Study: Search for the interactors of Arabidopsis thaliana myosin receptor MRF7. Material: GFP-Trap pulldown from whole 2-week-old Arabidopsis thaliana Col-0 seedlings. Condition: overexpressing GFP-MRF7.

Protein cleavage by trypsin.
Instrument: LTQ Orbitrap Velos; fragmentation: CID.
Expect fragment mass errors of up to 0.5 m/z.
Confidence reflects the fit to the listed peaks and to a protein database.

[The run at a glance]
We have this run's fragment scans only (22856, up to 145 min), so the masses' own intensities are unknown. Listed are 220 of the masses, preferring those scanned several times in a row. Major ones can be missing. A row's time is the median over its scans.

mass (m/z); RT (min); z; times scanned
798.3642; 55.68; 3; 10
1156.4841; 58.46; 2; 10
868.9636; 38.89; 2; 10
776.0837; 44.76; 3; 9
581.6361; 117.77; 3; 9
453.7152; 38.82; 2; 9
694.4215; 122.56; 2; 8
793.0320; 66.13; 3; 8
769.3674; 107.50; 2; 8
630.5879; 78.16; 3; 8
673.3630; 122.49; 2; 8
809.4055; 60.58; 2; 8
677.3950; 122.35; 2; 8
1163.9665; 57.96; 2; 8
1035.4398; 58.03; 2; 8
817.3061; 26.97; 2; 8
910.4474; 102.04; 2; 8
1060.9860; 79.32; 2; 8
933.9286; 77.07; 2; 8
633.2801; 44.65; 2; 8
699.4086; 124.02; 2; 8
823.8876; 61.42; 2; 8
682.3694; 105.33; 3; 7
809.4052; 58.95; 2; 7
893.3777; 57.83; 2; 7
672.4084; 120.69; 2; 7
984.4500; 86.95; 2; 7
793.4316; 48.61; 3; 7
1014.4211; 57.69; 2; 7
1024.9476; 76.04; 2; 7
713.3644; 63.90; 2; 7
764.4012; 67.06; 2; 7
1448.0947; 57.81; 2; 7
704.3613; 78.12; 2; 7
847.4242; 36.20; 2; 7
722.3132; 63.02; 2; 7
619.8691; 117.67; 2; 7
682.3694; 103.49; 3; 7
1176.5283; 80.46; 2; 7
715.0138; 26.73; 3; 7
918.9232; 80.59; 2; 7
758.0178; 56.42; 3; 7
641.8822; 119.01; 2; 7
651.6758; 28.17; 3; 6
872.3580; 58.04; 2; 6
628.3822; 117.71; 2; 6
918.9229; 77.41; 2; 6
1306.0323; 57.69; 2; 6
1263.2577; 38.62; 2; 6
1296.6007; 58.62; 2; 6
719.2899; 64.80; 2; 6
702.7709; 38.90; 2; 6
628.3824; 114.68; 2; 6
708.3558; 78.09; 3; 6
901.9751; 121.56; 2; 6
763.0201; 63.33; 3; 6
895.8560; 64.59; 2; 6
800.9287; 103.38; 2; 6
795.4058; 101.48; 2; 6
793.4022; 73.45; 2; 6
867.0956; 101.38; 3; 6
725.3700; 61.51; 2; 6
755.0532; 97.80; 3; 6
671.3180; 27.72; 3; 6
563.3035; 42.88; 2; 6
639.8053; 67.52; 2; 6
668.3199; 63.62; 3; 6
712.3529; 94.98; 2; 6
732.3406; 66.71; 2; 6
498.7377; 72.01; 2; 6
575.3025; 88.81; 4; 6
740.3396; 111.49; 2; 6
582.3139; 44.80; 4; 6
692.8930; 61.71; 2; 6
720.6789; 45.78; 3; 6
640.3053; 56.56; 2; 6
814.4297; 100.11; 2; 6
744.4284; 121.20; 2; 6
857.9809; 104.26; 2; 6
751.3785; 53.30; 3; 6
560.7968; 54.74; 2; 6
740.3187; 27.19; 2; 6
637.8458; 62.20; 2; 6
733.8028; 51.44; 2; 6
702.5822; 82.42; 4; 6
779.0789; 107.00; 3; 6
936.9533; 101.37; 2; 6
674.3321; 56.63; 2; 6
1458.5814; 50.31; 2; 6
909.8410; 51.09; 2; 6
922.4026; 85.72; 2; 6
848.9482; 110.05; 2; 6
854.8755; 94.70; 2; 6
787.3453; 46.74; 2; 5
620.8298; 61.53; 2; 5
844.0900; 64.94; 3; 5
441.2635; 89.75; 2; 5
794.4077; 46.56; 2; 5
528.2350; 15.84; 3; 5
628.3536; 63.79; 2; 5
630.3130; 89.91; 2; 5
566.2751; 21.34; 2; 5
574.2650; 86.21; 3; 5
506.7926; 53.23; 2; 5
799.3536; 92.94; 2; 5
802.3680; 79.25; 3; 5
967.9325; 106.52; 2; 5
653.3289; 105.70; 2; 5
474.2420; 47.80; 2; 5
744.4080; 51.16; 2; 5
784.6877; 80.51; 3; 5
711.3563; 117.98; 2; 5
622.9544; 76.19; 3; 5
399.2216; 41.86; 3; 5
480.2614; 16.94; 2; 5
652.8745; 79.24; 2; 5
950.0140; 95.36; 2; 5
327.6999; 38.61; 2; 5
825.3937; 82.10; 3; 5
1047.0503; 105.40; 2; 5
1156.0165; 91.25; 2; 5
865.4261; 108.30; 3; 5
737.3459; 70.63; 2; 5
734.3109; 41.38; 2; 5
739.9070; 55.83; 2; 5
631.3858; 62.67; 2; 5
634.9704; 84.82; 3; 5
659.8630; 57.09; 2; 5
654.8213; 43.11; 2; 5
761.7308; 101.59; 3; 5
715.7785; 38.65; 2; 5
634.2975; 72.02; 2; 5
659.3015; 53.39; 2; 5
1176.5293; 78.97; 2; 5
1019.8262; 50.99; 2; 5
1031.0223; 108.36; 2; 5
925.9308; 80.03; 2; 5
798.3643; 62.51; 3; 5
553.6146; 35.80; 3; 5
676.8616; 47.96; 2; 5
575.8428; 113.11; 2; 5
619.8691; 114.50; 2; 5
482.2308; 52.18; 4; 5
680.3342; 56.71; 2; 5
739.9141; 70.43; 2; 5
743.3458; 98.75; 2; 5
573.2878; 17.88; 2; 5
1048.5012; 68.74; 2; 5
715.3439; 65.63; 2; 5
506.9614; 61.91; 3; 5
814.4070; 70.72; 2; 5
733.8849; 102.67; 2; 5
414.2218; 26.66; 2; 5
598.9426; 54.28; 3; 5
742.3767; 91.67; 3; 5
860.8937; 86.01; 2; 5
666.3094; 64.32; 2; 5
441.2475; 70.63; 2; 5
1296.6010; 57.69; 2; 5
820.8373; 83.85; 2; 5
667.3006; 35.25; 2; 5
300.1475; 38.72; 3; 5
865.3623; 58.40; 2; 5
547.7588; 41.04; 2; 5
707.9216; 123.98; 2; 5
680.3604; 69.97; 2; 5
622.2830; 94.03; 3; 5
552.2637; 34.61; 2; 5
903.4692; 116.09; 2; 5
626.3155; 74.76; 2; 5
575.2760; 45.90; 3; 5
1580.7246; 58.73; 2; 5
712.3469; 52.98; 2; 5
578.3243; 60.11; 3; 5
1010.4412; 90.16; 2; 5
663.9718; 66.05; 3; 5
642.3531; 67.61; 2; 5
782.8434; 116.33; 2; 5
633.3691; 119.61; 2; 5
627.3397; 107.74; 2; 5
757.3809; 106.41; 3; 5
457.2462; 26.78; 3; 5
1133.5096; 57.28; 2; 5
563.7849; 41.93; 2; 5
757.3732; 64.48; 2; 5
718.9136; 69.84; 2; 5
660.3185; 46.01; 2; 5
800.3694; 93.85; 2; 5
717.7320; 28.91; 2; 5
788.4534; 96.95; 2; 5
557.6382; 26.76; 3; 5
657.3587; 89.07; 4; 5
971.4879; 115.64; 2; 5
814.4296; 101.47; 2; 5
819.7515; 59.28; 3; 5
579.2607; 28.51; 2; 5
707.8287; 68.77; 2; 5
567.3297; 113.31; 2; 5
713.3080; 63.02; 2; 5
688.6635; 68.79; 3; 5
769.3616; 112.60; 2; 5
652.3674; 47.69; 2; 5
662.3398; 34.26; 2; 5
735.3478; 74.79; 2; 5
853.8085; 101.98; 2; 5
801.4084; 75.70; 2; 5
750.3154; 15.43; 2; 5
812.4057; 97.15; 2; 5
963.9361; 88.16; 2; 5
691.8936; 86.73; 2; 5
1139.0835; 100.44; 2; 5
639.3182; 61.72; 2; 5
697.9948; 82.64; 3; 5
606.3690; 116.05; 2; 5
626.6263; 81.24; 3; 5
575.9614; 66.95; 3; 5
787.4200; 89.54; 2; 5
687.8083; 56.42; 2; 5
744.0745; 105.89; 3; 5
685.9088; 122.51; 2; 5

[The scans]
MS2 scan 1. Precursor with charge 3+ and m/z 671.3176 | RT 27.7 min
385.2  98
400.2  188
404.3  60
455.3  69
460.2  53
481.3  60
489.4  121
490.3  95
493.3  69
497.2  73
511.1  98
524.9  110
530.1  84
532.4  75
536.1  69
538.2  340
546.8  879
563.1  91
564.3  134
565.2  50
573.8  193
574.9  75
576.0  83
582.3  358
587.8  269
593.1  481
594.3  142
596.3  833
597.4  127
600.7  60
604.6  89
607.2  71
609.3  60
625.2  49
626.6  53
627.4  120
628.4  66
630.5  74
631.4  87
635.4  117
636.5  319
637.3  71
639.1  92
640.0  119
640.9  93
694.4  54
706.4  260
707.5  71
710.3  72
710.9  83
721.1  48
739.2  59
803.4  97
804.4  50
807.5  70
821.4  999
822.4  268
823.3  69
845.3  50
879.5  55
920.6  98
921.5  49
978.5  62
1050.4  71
Explained peaks:
- 536.1: y5+
- 593.1: y6+ +G
- 706.4: y7+ +L
- 821.4: y8+ +D
- 920.6: y9+ +V
- 530.1: b5+
- 807.5: b7+ +YN
- 978.5: b9+ +GN
- 546.8: b10++ +N
- 596.3: b11++ +V
- 803.4: y8-H2O+
- 707.5: y7+ isotope
- 822.4: y8+ isotope
- 921.5: y9+ isotope
Peptide call: VGVHHYNGNNVDLGTAC[Carbamidomethyl]GK
Match confidence: very strong, 99%
From: Large ribosomal subunit protein eL30y (RPL30B, Q8VZ19)

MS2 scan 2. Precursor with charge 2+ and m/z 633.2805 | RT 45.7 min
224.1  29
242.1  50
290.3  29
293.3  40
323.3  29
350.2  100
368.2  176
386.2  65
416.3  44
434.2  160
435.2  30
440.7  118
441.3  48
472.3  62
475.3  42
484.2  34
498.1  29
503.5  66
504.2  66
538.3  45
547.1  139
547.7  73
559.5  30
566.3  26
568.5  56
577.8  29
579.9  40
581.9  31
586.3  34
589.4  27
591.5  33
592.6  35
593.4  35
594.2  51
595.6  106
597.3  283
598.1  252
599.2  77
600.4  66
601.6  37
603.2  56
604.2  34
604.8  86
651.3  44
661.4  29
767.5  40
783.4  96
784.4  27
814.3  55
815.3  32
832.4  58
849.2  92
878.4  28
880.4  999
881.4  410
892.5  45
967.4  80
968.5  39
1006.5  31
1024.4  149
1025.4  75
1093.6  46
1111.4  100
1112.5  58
Explained peaks:
- 434.2: y4+
- 597.3: y5+ +Y
- 783.4: y6+ +W
- 880.4: y7+ +P
- 440.7: y7++
- 967.4: y8+ +S
- 484.2: y8++
- 1024.4: y9+ +G
- 1111.4: y10+ +S
- 604.8: y11++ +P
- 242.1: b3+ +GPS
- 386.2: b5+ +GS
- 832.4: b8+ +PWY
- 416.3: y4-H2O+
- 1006.5: y9-H2O+
- 224.1: b3-H2O+
- 368.2: b5-H2O+
- 651.3: b7-H2O+
- 814.3: b8-H2O+
- 435.2: y4+ isotope
- 784.4: y6+ isotope
- 815.3: b8-H2O+ isotope
- 881.4: y7+ isotope
- 968.5: y8+ isotope
- 1025.4: y9+ isotope
- 1112.5: y10+ isotope
Peptide call: GPSGSPWYGSDR
Match confidence: very strong, 99%
From: Chlorophyll a-b binding protein 2, chloroplastic (LHCB1.1, P0CJ48) (or a close relative)

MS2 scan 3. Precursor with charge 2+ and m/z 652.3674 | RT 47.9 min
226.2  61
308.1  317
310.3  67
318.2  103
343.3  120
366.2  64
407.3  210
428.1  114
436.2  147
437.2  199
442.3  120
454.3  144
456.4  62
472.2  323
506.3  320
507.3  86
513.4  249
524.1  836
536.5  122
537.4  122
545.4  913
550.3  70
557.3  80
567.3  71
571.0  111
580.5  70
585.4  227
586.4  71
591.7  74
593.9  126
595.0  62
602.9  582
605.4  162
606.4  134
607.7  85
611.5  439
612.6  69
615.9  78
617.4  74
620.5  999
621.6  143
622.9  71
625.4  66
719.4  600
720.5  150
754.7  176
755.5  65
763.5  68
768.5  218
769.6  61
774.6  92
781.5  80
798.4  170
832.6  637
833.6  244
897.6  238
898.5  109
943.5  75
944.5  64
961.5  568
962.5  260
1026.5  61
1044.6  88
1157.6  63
Explained peaks:
- 407.3: y3+ +M[Oxidation]IK
- 506.3: y4+ +V
- 605.4: y5+ +V
- 719.4: y6+ +N
- 832.6: y7+ +L
- 961.5: y8+ +E
- 545.4: y9++ +K
- 602.9: y10++ +D
- 343.3: b3+ +VDK
- 472.2: b4+ +E
- 585.4: b5+ +L
- 798.4: b7+ +NV
- 897.6: b8+ +V
- 1044.6: b9+ +M[Oxidation]
- 1157.6: b10+ +I
- 943.5: y8-H2O+
- 536.5: y9-H2O++
- 593.9: y10-H2O++
- 454.3: b4-H2O+
- 567.3: b5-H2O+
- 1026.5: b9-H2O+
- 557.3: a5+
- 507.3: y4+ isotope
- 586.4: b5+ isotope
- 720.5: y6+ isotope
- 833.6: y7+ isotope
- 898.5: b8+ isotope
- 962.5: y8+ isotope
Peptide call: VDKELNVVM[Oxidation]IK
Match confidence: very strong, 99%
From: Large ribosomal subunit protein uL3c (RPL3A, Q9SKX4)

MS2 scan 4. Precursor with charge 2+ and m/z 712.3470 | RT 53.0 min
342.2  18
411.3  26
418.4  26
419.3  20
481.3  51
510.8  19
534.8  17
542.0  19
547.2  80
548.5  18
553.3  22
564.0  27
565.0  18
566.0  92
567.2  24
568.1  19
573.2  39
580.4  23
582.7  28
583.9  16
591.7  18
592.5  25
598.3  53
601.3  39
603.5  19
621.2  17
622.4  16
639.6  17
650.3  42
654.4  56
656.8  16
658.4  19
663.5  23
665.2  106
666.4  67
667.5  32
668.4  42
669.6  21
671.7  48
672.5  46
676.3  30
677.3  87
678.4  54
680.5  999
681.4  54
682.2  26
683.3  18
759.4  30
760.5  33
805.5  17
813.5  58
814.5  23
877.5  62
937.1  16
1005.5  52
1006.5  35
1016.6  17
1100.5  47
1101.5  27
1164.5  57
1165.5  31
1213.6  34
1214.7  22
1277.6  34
Explained peaks:
- 418.4: y4+
- 547.2: y5+ +E
- 759.4: y7+ +PD
- 1005.5: y9+ +FV
- 566.0: b4+
- 665.2: b5+ +V
- 877.5: b7+ +PD
- 1164.5: b10+ +ESA
- 1277.6: b11+ +I
- 1165.5: b10+ isotope
Peptide call: RM[Oxidation]DFVPDESAIK
Match confidence: very strong, 99%
From: Small ribosomal subunit protein eS17z (RPS17A, P49205) (or a close relative)

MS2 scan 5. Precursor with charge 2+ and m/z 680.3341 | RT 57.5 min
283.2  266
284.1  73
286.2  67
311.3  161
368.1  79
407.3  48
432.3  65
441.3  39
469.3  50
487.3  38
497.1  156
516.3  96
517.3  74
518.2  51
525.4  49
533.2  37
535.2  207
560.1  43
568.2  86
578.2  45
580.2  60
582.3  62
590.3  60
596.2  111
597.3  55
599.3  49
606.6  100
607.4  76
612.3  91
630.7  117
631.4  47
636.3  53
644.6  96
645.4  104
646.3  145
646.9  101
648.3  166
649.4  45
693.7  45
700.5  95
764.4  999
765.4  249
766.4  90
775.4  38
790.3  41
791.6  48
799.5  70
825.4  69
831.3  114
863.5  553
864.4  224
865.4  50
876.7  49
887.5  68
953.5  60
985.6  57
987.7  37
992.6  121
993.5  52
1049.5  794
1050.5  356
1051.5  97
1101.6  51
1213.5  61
Explained peaks:
- 407.3: y3+ +M[Oxidation]LK
- 535.2: y4+ +Q
- 764.4: y6+ +TQ
- 863.5: y7+ +V
- 432.3: y7++
- 992.6: y8+ +E
- 1049.5: y9+ +G
- 525.4: y9++
- 311.3: b2+ +FY
- 368.1: b3+ +G
- 497.1: b4+ +E
- 596.2: b5+ +V
- 825.4: b7+ +TQ
- 953.5: b8+ +Q
- 1213.5: b10+ +M[Oxidation]L
- 646.3: y5-NH3+
- 516.3: y9-H2O++
- 578.2: b5-H2O+
- 283.2: a2+
- 469.3: a4+
- 568.2: a5+
- 597.3: b5+ isotope
- 765.4: y6+ isotope
- 864.4: y7+ isotope
- 993.5: y8+ isotope
- 1050.5: y9+ isotope
Peptide call: FYGEVTQQM[Oxidation]LK
Match confidence: very strong, 99%
From: Phosphoribulokinase, chloroplastic (At1g32060, P25697)

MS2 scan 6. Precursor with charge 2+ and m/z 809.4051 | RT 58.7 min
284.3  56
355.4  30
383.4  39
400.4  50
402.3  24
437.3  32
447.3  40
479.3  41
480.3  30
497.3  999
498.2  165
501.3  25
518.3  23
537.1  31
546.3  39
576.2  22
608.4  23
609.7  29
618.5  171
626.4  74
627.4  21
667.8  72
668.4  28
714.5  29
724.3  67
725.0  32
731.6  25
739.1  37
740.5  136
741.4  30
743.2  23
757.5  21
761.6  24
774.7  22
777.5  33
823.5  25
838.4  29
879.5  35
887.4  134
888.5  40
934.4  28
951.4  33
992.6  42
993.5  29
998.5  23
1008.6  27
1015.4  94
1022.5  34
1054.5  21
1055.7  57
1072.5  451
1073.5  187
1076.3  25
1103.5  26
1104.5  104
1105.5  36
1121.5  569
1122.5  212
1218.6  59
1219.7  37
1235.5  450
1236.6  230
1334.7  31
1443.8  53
Explained peaks:
- 400.4: y4+
- 497.3: y5+ +P
- 626.4: y6+ +E
- 740.5: y7+ +N
- 887.4: y8+ +M[Oxidation]
- 1015.4: y9+ +Q
- 1072.5: y10+ +G
- 1235.5: y11+ +Y
- 618.5: y11++
- 1334.7: y12+ +V
- 724.3: y13++ +L
- 284.3: b3+ +VAL
- 383.4: b4+ +V
- 546.3: b5+ +Y
- 731.6: b7+ +GQ
- 992.6: b9+ +M[Oxidation]N
- 1121.5: b10+ +E
- 1218.6: b11+ +P
- 1443.8: b14+ +PGA
- 479.3: y5-H2O+
- 608.4: y6-H2O+
- 998.5: y9-NH3+
- 1054.5: y10-H2O+
- 714.5: b7-NH3+
- 1103.5: b10-H2O+
- 1104.5: b10-NH3+
- 518.3: a5+
- 498.2: y5+ isotope
- 627.4: y6+ isotope
- 741.4: y7+ isotope
- 888.5: y8+ isotope
- 993.5: b9+ isotope
- 1073.5: y10+ isotope
- 1105.5: b10-NH3+ isotope
- 1122.5: b10+ isotope
- 1219.7: b11+ isotope
- 1236.6: y11+ isotope
Peptide call: VALVYGQM[Oxidation]NEPPGAR
Match confidence: very strong, 99%
From: ATP synthase subunit beta, chloroplastic (atpB, P19366)

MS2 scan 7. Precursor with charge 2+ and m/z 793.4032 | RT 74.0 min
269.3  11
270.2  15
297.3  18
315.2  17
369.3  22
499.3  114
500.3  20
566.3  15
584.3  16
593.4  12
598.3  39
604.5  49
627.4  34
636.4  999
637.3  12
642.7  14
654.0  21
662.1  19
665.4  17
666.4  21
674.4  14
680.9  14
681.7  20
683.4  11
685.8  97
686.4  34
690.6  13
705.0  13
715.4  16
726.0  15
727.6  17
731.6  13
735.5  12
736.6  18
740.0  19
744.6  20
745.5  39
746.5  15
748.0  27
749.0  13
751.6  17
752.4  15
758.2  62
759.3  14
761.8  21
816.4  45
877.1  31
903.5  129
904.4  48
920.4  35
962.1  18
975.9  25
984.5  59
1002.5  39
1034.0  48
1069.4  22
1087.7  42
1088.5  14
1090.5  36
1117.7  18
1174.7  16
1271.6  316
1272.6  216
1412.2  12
Explained peaks:
- 499.3: y5+
- 598.3: y6+ +V
- 745.5: y7+ +M[Oxidation]
- 816.4: y8+ +A
- 903.5: y9+ +S
- 1002.5: y10+ +V
- 1271.6: y13+ +PGD
- 636.4: y13++
- 685.8: y14++ +V
- 1087.7: b11+
- 984.5: y10-H2O+
- 627.4: y13-H2O++
- 666.4: b7-NH3+
- 1069.4: b11-H2O+
- 500.3: y5+ isotope
- 746.5: y7+ isotope
- 904.4: y9+ isotope
- 1088.5: b11+ isotope
- 1272.6: y13+ isotope
Peptide call: NTVPGDVSAM[Oxidation]VPGGIR
Match confidence: very strong, 99%
From: Serine hydroxymethyltransferase 1, mitochondrial (SHM1, Q9SZJ5) (or a close relative)

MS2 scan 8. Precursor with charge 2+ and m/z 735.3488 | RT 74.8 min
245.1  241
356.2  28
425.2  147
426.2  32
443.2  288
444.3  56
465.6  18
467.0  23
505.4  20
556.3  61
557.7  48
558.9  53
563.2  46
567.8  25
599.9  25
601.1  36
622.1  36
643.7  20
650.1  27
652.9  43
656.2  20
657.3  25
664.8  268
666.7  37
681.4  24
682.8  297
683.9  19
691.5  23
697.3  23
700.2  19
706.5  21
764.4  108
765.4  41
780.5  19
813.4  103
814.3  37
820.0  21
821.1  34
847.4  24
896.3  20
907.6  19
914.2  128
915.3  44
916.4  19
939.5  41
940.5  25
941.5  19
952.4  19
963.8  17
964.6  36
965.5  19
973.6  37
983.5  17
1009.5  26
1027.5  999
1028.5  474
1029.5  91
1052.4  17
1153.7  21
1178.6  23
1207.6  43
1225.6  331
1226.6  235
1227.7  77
Explained peaks:
- 245.1: y2+ +PE
- 443.2: y4+ +PT
- 556.3: y5+ +L
- 657.3: y6+ +T
- 563.2: b4+
- 813.4: b6+ +SY
- 914.2: b7+ +T
- 1027.5: b8+ +L
- 1225.6: b10+ +PT
- 425.2: y4-H2O+
- 1052.4: y9-H2O+
- 896.3: b7-H2O+
- 1009.5: b8-H2O+
- 1207.6: b10-H2O+
- 426.2: y4-H2O+ isotope
- 444.3: y4+ isotope
- 814.3: b6+ isotope
- 915.3: b7+ isotope
- 1028.5: b8+ isotope
- 1226.6: b10+ isotope
Peptide call: RENYSYTLPTPE
Match confidence: very strong, 99%
From: Large ribosomal subunit protein bL27c (RPL27, Q9FLN4)

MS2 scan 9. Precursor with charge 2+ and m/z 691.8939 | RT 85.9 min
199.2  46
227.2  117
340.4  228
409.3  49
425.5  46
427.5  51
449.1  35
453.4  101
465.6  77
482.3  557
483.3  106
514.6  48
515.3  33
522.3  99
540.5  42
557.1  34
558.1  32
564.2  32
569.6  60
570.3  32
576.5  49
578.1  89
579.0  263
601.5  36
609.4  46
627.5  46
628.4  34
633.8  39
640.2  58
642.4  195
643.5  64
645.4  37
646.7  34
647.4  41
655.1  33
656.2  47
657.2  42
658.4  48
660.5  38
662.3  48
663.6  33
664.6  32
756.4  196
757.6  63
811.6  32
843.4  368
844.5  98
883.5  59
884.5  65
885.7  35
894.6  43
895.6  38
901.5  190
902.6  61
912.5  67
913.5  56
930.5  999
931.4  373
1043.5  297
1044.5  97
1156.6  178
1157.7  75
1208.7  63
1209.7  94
Explained peaks:
- 482.3: y4+
- 642.4: y5+ +C[Carbamidomethyl]
- 756.4: y6+ +N
- 843.4: y7+ +S
- 930.5: y8+ +S
- 1043.5: y9+ +I
- 1156.6: y10+ +L
- 579.0: y10++
- 227.2: b2+ +LI
- 340.4: b3+ +L
- 453.4: b4+ +I
- 540.5: b5+ +S
- 627.5: b6+ +S
- 901.5: b8+ +NC[Carbamidomethyl]
- 1208.7: b11+ +PPL
- 912.5: y8-H2O+
- 609.4: b6-H2O+
- 883.5: b8-H2O+
- 884.5: b8-NH3+
- 199.2: a2+
- 425.5: a4+
- 522.3: y9++ or b5-H2O+
- 483.3: y4+ isotope
- 643.5: y5+ isotope
- 757.6: y6+ isotope
- 844.5: y7+ isotope
- 902.6: b8+ isotope
- 931.4: y8+ isotope
- 1044.5: y9+ isotope
- 1157.7: y10+ isotope
Peptide call: LILISSNC[Carbamidomethyl]PPLR
Match confidence: very strong, 99%
From: Large ribosomal subunit protein eL30x (RPL30C, Q9LSA3) (or a close relative)

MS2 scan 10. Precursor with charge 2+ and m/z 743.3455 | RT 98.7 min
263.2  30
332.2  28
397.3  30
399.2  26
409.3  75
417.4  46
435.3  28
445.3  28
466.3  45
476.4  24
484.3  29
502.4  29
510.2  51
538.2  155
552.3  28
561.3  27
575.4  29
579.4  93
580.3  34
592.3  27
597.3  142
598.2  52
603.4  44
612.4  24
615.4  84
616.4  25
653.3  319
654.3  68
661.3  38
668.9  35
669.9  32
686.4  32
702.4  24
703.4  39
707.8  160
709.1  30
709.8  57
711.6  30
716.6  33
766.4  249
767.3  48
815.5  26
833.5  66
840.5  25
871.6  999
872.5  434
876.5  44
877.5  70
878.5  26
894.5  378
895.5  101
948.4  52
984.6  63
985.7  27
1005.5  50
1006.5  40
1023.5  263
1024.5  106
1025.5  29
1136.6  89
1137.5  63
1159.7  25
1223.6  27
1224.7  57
Explained peaks:
- 409.3: y3+ +FSR
- 538.2: y4+ +E
- 653.3: y5+ +D
- 766.4: y6+ +L
- 894.5: y7+ +Q
- 1023.5: y8+ +E
- 1136.6: y9+ +L
- 1223.6: y10+ +S
- 263.2: b2+ +FD
- 592.3: b5+ +SLE
- 833.5: b7+ +QL
- 948.4: b8+ +D
- 1224.7: b10+ +EF
- 876.5: y7-H2O+
- 877.5: y7-NH3+
- 1005.5: y8-H2O+
- 332.2: b3-H2O+
- 445.3: b4-H2O+
- 702.4: b6-H2O+
- 703.4: b6-NH3+
- 815.5: b7-H2O+
- 435.3: a4+
- 654.3: y5+ isotope
- 767.3: y6+ isotope
- 878.5: y7-NH3+ isotope
- 895.5: y7+ isotope
- 1024.5: y8+ isotope
- 1137.5: y9+ isotope
Peptide call: FDSLEQLDEFSR
Match confidence: very strong, 99%
From: Cytochrome b559 subunit alpha (psbE, P56779)

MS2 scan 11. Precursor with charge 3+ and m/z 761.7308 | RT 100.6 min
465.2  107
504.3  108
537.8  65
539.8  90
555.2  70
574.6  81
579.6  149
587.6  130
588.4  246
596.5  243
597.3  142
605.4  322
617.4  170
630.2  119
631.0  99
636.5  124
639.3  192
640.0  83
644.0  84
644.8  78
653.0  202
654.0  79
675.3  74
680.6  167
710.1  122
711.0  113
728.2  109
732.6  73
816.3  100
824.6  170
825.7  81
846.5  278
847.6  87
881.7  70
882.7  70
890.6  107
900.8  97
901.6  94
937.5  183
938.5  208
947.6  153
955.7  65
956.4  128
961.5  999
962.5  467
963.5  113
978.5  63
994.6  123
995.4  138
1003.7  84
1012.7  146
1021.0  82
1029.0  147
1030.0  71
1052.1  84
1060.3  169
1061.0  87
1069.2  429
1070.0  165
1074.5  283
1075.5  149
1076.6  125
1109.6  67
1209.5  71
Explained peaks:
- 504.3: y4+
- 617.4: y5+ +I
- 732.6: y6+ +D
- 846.5: y7+ +N
- 961.5: y8+ +D
- 1074.5: y9+ +L
- 537.8: y9++
- 588.4: y10++ +T
- 978.5: y17++
- 1029.0: y18++ +T
- 465.2: b4+
- 937.5: b8+
- 994.6: b9+ +G
- 1209.5: b11+ +NT
- 605.4: b11++
- 890.6: b16++
- 1012.7: b18++ +ML
- 1069.2: b19++ +I
- 596.5: b11-H2O++
- 653.0: b12-H2O++ or y17+++
- 847.6: y7+ isotope
- 962.5: y8+ isotope
- 1075.5: y9+ isotope
Peptide call: IITHPNFNGNTLDNDIMLIK
Match confidence: very strong, 99%
From: Trypsin (P00761, Sus scrofa), a common contaminant

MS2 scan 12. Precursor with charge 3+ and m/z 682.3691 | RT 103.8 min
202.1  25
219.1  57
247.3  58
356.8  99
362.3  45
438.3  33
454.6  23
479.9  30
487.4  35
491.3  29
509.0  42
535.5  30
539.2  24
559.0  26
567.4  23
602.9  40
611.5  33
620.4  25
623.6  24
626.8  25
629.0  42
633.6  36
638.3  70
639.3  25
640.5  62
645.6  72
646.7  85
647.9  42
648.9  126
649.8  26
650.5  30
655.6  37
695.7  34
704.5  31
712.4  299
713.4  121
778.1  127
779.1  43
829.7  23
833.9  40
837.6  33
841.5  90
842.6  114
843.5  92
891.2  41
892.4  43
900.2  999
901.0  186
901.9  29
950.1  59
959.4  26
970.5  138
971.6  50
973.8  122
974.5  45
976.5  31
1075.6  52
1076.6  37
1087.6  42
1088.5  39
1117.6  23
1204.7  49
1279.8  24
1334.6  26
Explained peaks:
- 487.4: y4+
- 712.4: y6+ +PQ
- 356.8: y6++
- 841.5: y7+ +E
- 970.5: y8+ +E
- 535.5: y9++ +V
- 1279.8: y11+ +PL
- 640.5: y11++
- 704.5: y12++ +K
- 778.1: y13++ +F
- 842.6: y14++ +E
- 900.2: y15++ +D
- 973.8: y16++ +F
- 247.3: b2+ +VF
- 362.3: b3+ +D
- 491.3: b4+ +E
- 638.3: b5+ +F
- 976.5: b8+ +KPL
- 1075.6: b9+ +V
- 1204.7: b10+ +E
- 602.9: b10++
- 950.1: b16++
- 620.4: b5-H2O+
- 219.1: a2+
- 639.3: b5+ isotope
- 713.4: y6+ isotope
- 971.6: y8+ isotope
- 1076.6: b9+ isotope
Peptide call: VFDEFKPLVEEPQNLIK
Match confidence: very strong, 99%
From: Albumin (ALB, P02768, Homo sapiens), a common contaminant

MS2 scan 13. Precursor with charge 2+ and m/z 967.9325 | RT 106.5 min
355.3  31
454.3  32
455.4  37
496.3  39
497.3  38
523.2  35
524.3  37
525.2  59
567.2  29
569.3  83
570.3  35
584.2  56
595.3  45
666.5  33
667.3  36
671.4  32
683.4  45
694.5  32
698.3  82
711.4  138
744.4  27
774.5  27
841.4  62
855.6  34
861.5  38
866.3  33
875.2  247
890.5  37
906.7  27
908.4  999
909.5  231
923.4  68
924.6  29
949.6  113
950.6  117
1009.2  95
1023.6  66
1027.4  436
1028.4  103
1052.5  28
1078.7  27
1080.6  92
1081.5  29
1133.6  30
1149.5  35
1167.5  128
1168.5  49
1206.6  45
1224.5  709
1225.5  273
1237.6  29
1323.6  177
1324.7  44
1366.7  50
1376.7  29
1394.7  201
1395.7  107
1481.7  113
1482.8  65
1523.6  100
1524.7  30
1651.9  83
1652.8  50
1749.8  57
Explained peaks:
- 454.3: y3+ +FC[Carbamidomethyl]K
- 569.3: y4+ +D
- 698.3: y5+ +E
- 908.4: y7+ +PL
- 1023.6: y8+ +D
- 1080.6: y9+ +G
- 1167.5: y10+ +S
- 1224.5: y11+ +G
- 1323.6: y12+ +V
- 1394.7: y13+ +A
- 1523.6: y14+ +E
- 1651.9: y16+ +GA
- 875.2: y17++ +P
- 711.4: b7+
- 855.6: b9+ +GS
- 1027.4: b11+ +GD
- 1237.6: b13+ +PL
- 1366.7: b14+ +E
- 1481.7: b15+ +D
- 890.5: y7-H2O+
- 1149.5: y10-H2O+
- 1206.6: y11-H2O+
- 1376.7: y13-H2O+
- 523.2: b5-H2O+
- 524.3: b5-NH3+
- 595.3: b6-NH3+
- 683.4: a7+
- 570.3: y4+ isotope
- 909.5: y7+ isotope
- 1028.4: b11+ isotope
- 1081.5: y9+ isotope
- 1168.5: y10+ isotope
- 1225.5: y11+ isotope
- 1324.7: y12+ isotope
- 1395.7: y13+ isotope
- 1482.8: b15+ isotope
- 1524.7: y14+ isotope
- 1652.8: y16+ isotope
Peptide call: WPGAEAVGSGDPLEDFC[Carbamidomethyl]K
Match confidence: very strong, 99%
From: Glyceraldehyde-3-phosphate dehydrogenase GAPB, chloroplastic (GAPB, P25857)

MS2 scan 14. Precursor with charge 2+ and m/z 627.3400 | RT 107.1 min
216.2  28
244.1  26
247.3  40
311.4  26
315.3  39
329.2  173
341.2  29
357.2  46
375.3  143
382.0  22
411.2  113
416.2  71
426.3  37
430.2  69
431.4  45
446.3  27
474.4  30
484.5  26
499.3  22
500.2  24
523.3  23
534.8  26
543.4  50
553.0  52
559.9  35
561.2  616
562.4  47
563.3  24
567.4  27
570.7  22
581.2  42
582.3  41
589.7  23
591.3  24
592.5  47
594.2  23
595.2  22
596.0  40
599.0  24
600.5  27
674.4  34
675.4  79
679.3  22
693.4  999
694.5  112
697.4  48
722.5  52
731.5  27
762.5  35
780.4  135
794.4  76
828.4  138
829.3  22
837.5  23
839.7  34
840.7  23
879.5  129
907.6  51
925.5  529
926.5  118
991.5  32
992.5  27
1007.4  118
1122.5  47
Explained peaks:
- 375.3: y3+ +QDL
- 474.4: y4+ +V
- 561.2: y5+ +S
- 674.4: y6+ +L
- 828.4: y8+ +PG
- 925.5: y9+ +P
- 216.2: b2+ +QS
- 329.2: b3+ +L
- 426.3: b4+ +P
- 523.3: b5+ +P
- 693.4: b7+ +GL
- 780.4: b8+ +S
- 879.5: b9+ +V
- 1007.4: b10+ +Q
- 1122.5: b11+ +D
- 907.6: y9-H2O+
- 675.4: b7-H2O+
- 694.5: b7+ isotope
- 829.3: y8+ isotope
- 926.5: y9+ isotope
Peptide call: QSLPPGLSVQDL
Match confidence: very strong, 98%
From: Large ribosomal subunit protein eL38z/eL38y (RPL38A, O22860)

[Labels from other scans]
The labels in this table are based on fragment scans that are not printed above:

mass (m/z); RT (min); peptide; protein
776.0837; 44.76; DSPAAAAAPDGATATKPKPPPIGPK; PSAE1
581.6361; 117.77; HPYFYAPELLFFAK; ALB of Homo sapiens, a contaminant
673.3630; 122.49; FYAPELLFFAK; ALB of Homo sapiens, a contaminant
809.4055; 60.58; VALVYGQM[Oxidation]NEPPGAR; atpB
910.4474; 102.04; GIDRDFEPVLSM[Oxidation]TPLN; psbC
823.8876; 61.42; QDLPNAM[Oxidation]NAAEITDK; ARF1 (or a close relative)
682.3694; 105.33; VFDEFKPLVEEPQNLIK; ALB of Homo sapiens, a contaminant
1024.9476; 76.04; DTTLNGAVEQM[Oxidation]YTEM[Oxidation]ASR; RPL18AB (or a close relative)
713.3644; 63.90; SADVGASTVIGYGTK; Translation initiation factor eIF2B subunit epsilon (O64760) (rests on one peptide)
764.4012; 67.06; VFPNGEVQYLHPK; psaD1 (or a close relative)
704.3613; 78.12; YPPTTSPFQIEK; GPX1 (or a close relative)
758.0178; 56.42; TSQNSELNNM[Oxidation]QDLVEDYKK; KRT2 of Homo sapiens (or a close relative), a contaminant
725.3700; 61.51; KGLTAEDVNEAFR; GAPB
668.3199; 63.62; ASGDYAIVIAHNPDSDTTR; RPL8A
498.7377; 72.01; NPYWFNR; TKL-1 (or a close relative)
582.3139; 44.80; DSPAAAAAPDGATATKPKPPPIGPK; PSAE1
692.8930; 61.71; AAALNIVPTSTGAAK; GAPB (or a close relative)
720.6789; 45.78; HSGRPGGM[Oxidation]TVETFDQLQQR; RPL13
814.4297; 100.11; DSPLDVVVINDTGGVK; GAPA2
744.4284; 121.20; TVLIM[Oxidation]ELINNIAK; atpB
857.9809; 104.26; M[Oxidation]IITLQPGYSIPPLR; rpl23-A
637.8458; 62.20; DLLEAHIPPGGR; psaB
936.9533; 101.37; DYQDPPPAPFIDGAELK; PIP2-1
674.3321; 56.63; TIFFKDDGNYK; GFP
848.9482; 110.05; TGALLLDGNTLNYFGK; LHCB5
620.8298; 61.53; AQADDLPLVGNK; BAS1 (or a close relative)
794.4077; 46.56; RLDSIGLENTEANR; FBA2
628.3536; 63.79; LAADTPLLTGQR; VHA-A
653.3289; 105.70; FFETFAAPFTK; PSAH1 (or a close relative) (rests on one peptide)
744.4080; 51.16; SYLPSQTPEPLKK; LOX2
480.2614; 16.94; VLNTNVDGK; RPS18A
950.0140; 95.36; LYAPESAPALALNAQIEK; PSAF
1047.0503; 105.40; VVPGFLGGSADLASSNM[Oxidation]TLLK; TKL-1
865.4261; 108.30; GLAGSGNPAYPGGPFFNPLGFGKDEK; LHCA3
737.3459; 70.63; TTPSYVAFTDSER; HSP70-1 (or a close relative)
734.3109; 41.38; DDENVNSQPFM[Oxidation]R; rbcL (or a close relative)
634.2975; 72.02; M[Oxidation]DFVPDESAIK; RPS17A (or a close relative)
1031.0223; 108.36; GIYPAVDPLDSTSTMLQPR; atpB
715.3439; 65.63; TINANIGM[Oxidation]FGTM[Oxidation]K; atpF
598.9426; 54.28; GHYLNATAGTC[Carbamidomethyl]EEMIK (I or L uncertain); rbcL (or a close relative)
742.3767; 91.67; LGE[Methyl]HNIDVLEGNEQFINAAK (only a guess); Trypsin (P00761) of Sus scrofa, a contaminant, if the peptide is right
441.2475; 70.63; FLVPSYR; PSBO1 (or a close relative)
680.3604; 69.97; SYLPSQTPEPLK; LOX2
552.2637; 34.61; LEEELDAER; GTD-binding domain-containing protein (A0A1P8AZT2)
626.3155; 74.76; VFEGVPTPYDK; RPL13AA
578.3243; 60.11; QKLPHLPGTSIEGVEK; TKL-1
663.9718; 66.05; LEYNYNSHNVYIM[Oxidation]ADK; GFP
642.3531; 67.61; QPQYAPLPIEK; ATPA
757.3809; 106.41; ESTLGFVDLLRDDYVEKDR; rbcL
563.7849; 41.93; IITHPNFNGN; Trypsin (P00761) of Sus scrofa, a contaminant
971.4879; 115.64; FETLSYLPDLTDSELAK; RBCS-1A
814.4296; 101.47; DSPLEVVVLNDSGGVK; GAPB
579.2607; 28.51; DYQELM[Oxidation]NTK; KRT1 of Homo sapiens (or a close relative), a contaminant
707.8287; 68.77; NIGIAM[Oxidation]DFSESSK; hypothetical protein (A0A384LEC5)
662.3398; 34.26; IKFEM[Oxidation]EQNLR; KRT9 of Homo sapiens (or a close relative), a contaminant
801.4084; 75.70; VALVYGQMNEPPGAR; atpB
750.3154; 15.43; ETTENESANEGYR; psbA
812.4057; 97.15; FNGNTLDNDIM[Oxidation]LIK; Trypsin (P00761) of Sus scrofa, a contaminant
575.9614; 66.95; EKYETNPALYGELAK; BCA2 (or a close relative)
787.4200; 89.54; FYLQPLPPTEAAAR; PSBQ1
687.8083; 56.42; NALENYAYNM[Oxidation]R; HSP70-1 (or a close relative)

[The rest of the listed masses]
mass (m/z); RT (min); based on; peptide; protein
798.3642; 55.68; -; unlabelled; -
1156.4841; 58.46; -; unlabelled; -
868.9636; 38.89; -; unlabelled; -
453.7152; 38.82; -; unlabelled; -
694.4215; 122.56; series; probably a PEG-type polymer or detergent, in a series 44.026 Da apart in neutral mass; -
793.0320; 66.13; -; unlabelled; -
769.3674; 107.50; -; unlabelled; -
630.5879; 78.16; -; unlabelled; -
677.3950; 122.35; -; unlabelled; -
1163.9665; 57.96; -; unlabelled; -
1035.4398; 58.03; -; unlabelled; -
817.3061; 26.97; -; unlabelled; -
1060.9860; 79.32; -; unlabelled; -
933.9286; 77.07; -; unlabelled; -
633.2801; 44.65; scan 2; GPSGSPWYGSDR; LHCB1.1 (or a close relative)
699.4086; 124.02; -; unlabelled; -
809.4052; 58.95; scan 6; VALVYGQM[Oxidation]NEPPGAR; atpB
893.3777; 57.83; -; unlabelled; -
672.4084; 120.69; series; probably a PEG-type polymer or detergent, in a series 44.026 Da apart in neutral mass; -
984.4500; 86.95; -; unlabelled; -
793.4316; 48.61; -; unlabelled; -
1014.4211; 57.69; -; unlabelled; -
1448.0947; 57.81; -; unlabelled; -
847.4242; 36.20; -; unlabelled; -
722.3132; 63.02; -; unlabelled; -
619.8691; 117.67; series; probably a PEG-type polymer or detergent, in a series 44.026 Da apart in neutral mass; -
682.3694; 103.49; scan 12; VFDEFKPLVEEPQNLIK; ALB of Homo sapiens, a contaminant
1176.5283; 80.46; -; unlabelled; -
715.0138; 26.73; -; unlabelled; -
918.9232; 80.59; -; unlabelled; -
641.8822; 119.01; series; probably a PEG-type polymer or detergent, in a series 44.026 Da apart in neutral mass; -
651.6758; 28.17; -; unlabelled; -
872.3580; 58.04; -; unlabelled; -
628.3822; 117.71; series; probably a PEG-type polymer or detergent, in a series 44.026 Da apart in neutral mass; -
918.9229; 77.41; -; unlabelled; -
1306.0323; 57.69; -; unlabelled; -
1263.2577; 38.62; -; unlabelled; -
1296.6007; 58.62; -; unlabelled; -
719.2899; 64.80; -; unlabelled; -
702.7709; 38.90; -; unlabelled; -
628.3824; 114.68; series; probably a PEG-type polymer or detergent, in a series 44.026 Da apart in neutral mass; -
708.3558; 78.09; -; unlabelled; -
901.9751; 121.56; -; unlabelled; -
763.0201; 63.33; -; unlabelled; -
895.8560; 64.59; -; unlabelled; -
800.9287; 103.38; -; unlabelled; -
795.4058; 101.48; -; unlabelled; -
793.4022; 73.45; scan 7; NTVPGDVSAM[Oxidation]VPGGIR; SHM1 (or a close relative)
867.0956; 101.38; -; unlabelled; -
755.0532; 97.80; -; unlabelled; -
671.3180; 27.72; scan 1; VGVHHYNGNNVDLGTAC[Carbamidomethyl]GK; RPL30B
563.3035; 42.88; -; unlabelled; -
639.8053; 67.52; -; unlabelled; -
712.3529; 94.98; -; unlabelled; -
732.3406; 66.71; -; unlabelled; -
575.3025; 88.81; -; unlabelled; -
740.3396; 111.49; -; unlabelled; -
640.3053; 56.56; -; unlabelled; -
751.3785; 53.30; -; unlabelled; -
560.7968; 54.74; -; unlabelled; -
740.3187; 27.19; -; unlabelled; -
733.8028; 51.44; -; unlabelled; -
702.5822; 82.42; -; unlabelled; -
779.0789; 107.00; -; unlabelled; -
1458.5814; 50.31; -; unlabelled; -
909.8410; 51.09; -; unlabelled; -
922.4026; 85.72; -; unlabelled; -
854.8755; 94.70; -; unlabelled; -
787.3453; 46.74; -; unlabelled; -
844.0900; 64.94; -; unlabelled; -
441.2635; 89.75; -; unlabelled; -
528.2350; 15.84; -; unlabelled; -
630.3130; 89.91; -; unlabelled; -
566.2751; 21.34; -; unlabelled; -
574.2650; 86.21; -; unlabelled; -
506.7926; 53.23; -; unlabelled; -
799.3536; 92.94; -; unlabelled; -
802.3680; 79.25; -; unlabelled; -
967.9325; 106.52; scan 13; WPGAEAVGSGDPLEDFC[Carbamidomethyl]K; GAPB
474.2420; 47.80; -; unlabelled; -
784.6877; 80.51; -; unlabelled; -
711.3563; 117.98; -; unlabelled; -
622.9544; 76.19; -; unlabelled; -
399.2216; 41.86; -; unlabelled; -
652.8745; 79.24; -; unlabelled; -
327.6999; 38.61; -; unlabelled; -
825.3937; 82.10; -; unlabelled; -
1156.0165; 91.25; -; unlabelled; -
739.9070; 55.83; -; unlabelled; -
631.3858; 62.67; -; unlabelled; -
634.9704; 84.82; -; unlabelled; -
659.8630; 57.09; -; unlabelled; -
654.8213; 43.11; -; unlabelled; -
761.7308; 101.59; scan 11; IITHPNFNGNTLDNDIMLIK; Trypsin (P00761) of Sus scrofa, a contaminant
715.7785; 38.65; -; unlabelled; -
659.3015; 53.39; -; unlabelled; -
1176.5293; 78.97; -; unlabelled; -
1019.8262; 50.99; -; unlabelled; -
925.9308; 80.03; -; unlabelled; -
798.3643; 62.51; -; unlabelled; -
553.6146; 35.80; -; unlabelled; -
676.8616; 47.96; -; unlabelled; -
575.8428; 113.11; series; probably a PEG-type polymer or detergent, in a series 44.026 Da apart in neutral mass; -
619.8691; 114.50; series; probably a PEG-type polymer or detergent, in a series 44.026 Da apart in neutral mass; -
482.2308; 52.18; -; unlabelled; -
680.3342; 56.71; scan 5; FYGEVTQQM[Oxidation]LK; At1g32060
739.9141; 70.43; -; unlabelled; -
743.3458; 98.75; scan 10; FDSLEQLDEFSR; psbE
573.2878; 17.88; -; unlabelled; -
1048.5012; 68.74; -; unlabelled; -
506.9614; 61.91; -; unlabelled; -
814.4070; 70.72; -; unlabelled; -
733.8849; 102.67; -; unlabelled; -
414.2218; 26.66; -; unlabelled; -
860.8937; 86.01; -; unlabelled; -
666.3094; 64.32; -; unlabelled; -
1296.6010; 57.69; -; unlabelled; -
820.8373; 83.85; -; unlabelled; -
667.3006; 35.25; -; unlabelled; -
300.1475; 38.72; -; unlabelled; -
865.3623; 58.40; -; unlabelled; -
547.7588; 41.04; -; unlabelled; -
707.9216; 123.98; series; probably a PEG-type polymer or detergent, in a series 44.026 Da apart in neutral mass; -
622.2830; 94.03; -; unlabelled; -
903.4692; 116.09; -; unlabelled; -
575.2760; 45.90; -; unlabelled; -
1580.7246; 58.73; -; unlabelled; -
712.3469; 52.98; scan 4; RM[Oxidation]DFVPDESAIK; RPS17A (or a close relative)
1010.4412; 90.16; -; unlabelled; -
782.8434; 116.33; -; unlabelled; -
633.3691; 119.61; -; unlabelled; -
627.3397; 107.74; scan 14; QSLPPGLSVQDL; RPL38A
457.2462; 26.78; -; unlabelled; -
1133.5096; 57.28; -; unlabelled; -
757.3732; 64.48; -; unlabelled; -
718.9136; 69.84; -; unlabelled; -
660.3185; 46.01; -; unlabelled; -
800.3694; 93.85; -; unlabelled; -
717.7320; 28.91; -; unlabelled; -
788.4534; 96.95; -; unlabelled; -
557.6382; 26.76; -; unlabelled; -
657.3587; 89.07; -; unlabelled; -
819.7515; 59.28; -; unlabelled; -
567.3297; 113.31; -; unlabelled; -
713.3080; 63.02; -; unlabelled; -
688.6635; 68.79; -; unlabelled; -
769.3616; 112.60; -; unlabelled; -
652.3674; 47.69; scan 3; VDKELNVVM[Oxidation]IK; RPL3A
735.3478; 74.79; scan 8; RENYSYTLPTPE; RPL27
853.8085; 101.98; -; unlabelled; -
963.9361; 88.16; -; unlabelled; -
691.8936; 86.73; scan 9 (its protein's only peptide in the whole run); LILISSNC[Carbamidomethyl]PPLR; RPL30C (or a close relative) (rests on one peptide)
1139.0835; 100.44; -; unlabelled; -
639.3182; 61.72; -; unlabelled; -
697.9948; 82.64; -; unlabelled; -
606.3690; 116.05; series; probably a PEG-type polymer or detergent, in a series 44.026 Da apart in neutral mass; -
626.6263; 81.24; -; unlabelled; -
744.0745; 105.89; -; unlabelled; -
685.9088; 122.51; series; probably a PEG-type polymer or detergent, in a series 44.026 Da apart in neutral mass; -

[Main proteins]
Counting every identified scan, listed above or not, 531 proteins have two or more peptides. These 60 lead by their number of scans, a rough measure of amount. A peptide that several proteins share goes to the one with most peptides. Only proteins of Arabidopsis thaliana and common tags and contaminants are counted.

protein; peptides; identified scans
Trypsin (P00761, Sus scrofa), a common contaminant; 32; 222
ATP synthase subunit beta, chloroplastic (atpB, P19366); 25; 123
Ribulose bisphosphate carboxylase large chain (rbcL, O03042); 28; 118
Keratin, type II cytoskeletal 1 (KRT1, P04264, Homo sapiens), a common contaminant; 34; 90
Glyceraldehyde-3-phosphate dehydrogenase GAPB, chloroplastic (GAPB, P25857); 19; 74
Lipoxygenase 2, chloroplastic (LOX2, P38418); 31; 72
Transketolase-1, chloroplastic (TKL-1, Q8RWV0); 25; 72
GTD-binding domain-containing protein (At2g24140, A0A1P8AZT2); 19; 70
Ribulose bisphosphate carboxylase/oxygenase activase, chloroplastic (RCA, P10896); 23; 67
Keratin, type I cytoskeletal 10 (KRT10, P13645, Homo sapiens), a common contaminant; 23; 65
ATP synthase subunit alpha, chloroplastic (atpA, P56757); 20; 55
Chlorophyll a-b binding protein 2, chloroplastic (LHCB1.1, P0CJ48) (or a close relative); 11; 51
Keratin, type II cytoskeletal 2 epidermal (KRT2, P35908, Homo sapiens), a common contaminant; 23; 48
Photosystem I reaction center subunit II-1, chloroplastic (psaD1, Q9S7H1); 12; 45
Green fluorescent protein (GFP, P42212, Aequorea victoria); 9; 44
Albumin (ALB, P02768, Homo sapiens), a common contaminant; 5; 43
Keratin, type I cytoskeletal 9 (KRT9, P35527, Homo sapiens), a common contaminant; 15; 42
Glyceraldehyde-3-phosphate dehydrogenase GAPC2, cytosolic (GAPC2, Q9FX54) (or a close relative); 14; 42
Oxygen-evolving enhancer protein 1-1, chloroplastic (PSBO1, P23321); 15; 41
Cytochrome f (petA, P56771); 15; 41
Glyceraldehyde-3-phosphate dehydrogenase GAPA1, chloroplastic (GAPA1, P25856); 15; 41
Photosystem II CP43 reaction center protein (psbC, P56778); 11; 41
Photosystem II CP47 reaction center protein (psbB, P56777); 10; 39
Beta carbonic anhydrase 2, chloroplastic (BCA2, P42737); 10; 39
ATP synthase subunit b, chloroplastic (atpF, P56759); 11; 36
Ribulose bisphosphate carboxylase small subunit 1A, chloroplastic (RBCS-1A, P10795); 11; 34
Heat shock 70 kDa protein 1 (HSP70-1, P22953); 12; 33
Photosystem II protein D1 (psbA, P83755); 10; 33
Chlorophyll a-b binding protein CP29.2, chloroplastic (LHCB4.2, Q9XF88); 8; 33
Large ribosomal subunit protein uL3z (ARP1, P17094); 18; 32
(S)-2-hydroxy-acid oxidase (AT9943_LOCUS11023, A0A7G2EKV9); 15; 32
Photosystem I chlorophyll a/b-binding protein 3-1, chloroplastic (LHCA3, Q9SY97); 6; 32
Chaperone protein ClpC1, chloroplastic (CLPC1, Q9FI56); 20; 31
Chlorophyll a-b binding protein CP26, chloroplastic (LHCB5, Q9XF89); 11; 31
Allene oxide synthase, chloroplastic (CYP74A, Q96242); 13; 30
Photosystem I P700 chlorophyll a apoprotein A2 (psaB, P56767); 7; 30
V-type proton ATPase catalytic subunit A (VHA-A, O23654); 14; 29
Glutamine synthetase, chloroplastic/mitochondrial (GLN2, Q43127); 14; 28
Elongation factor Tu, chloroplastic (TUFA, P17745); 12; 28
Large ribosomal subunit protein eL20y (RPL18AB, P51418); 9; 28
Myrosinase 2 (TGG2, Q9C5C2); 9; 28
Catalase-2 (CAT2, P25819); 14; 27
Myrosinase 1 (TGG1, P37702); 13; 27
Phosphoglycerate kinase 1, chloroplastic (PGK1, Q9LD57); 15; 26
Large ribosomal subunit protein eL6y (RPL6B, Q9C9C6) (or a close relative); 12; 26
Small ribosomal subunit protein uS13c (RPS13, P42732); 12; 26
Photosystem I reaction center subunit III, chloroplastic (PSAF, Q9SHE8); 9; 26
Coatomer subunit alpha-1 (At1g62020, Q94A40); 14; 25
ADP,ATP carrier protein 1, mitochondrial (AAC1, P31167); 13; 25
Large ribosomal subunit protein uL13c (RPL13, Q9SYL9); 6; 25
Photosystem I reaction center subunit IV A, chloroplastic (PSAE1, Q9S831); 4; 25
ATP synthase gamma chain 1, chloroplastic (ATPC1, Q01908); 13; 24
Keratin, type II cytoskeletal 5 (KRT5, P13647, Homo sapiens), a common contaminant; 13; 24
Catalase-3 (CAT3, Q42547); 12; 24
Large ribosomal subunit protein uL4z (RPL4A, Q9SF40); 12; 24
Photosystem I reaction center subunit XI, chloroplastic (PSAL, Q9SUI4); 6; 24
5-methyltetrahydropteroyltriglutamate--homocysteine methyltransferase 1 (MS1, O50008); 13; 23
Large ribosomal subunit protein uL6z/uL6y (RPL9B, P49209); 11; 23
Small ribosomal subunit protein eS4x (RPS4D, Q8VYK6) (or a close relative); 11; 23
Large ribosomal subunit protein uL3c (RPL3A, Q9SKX4); 10; 23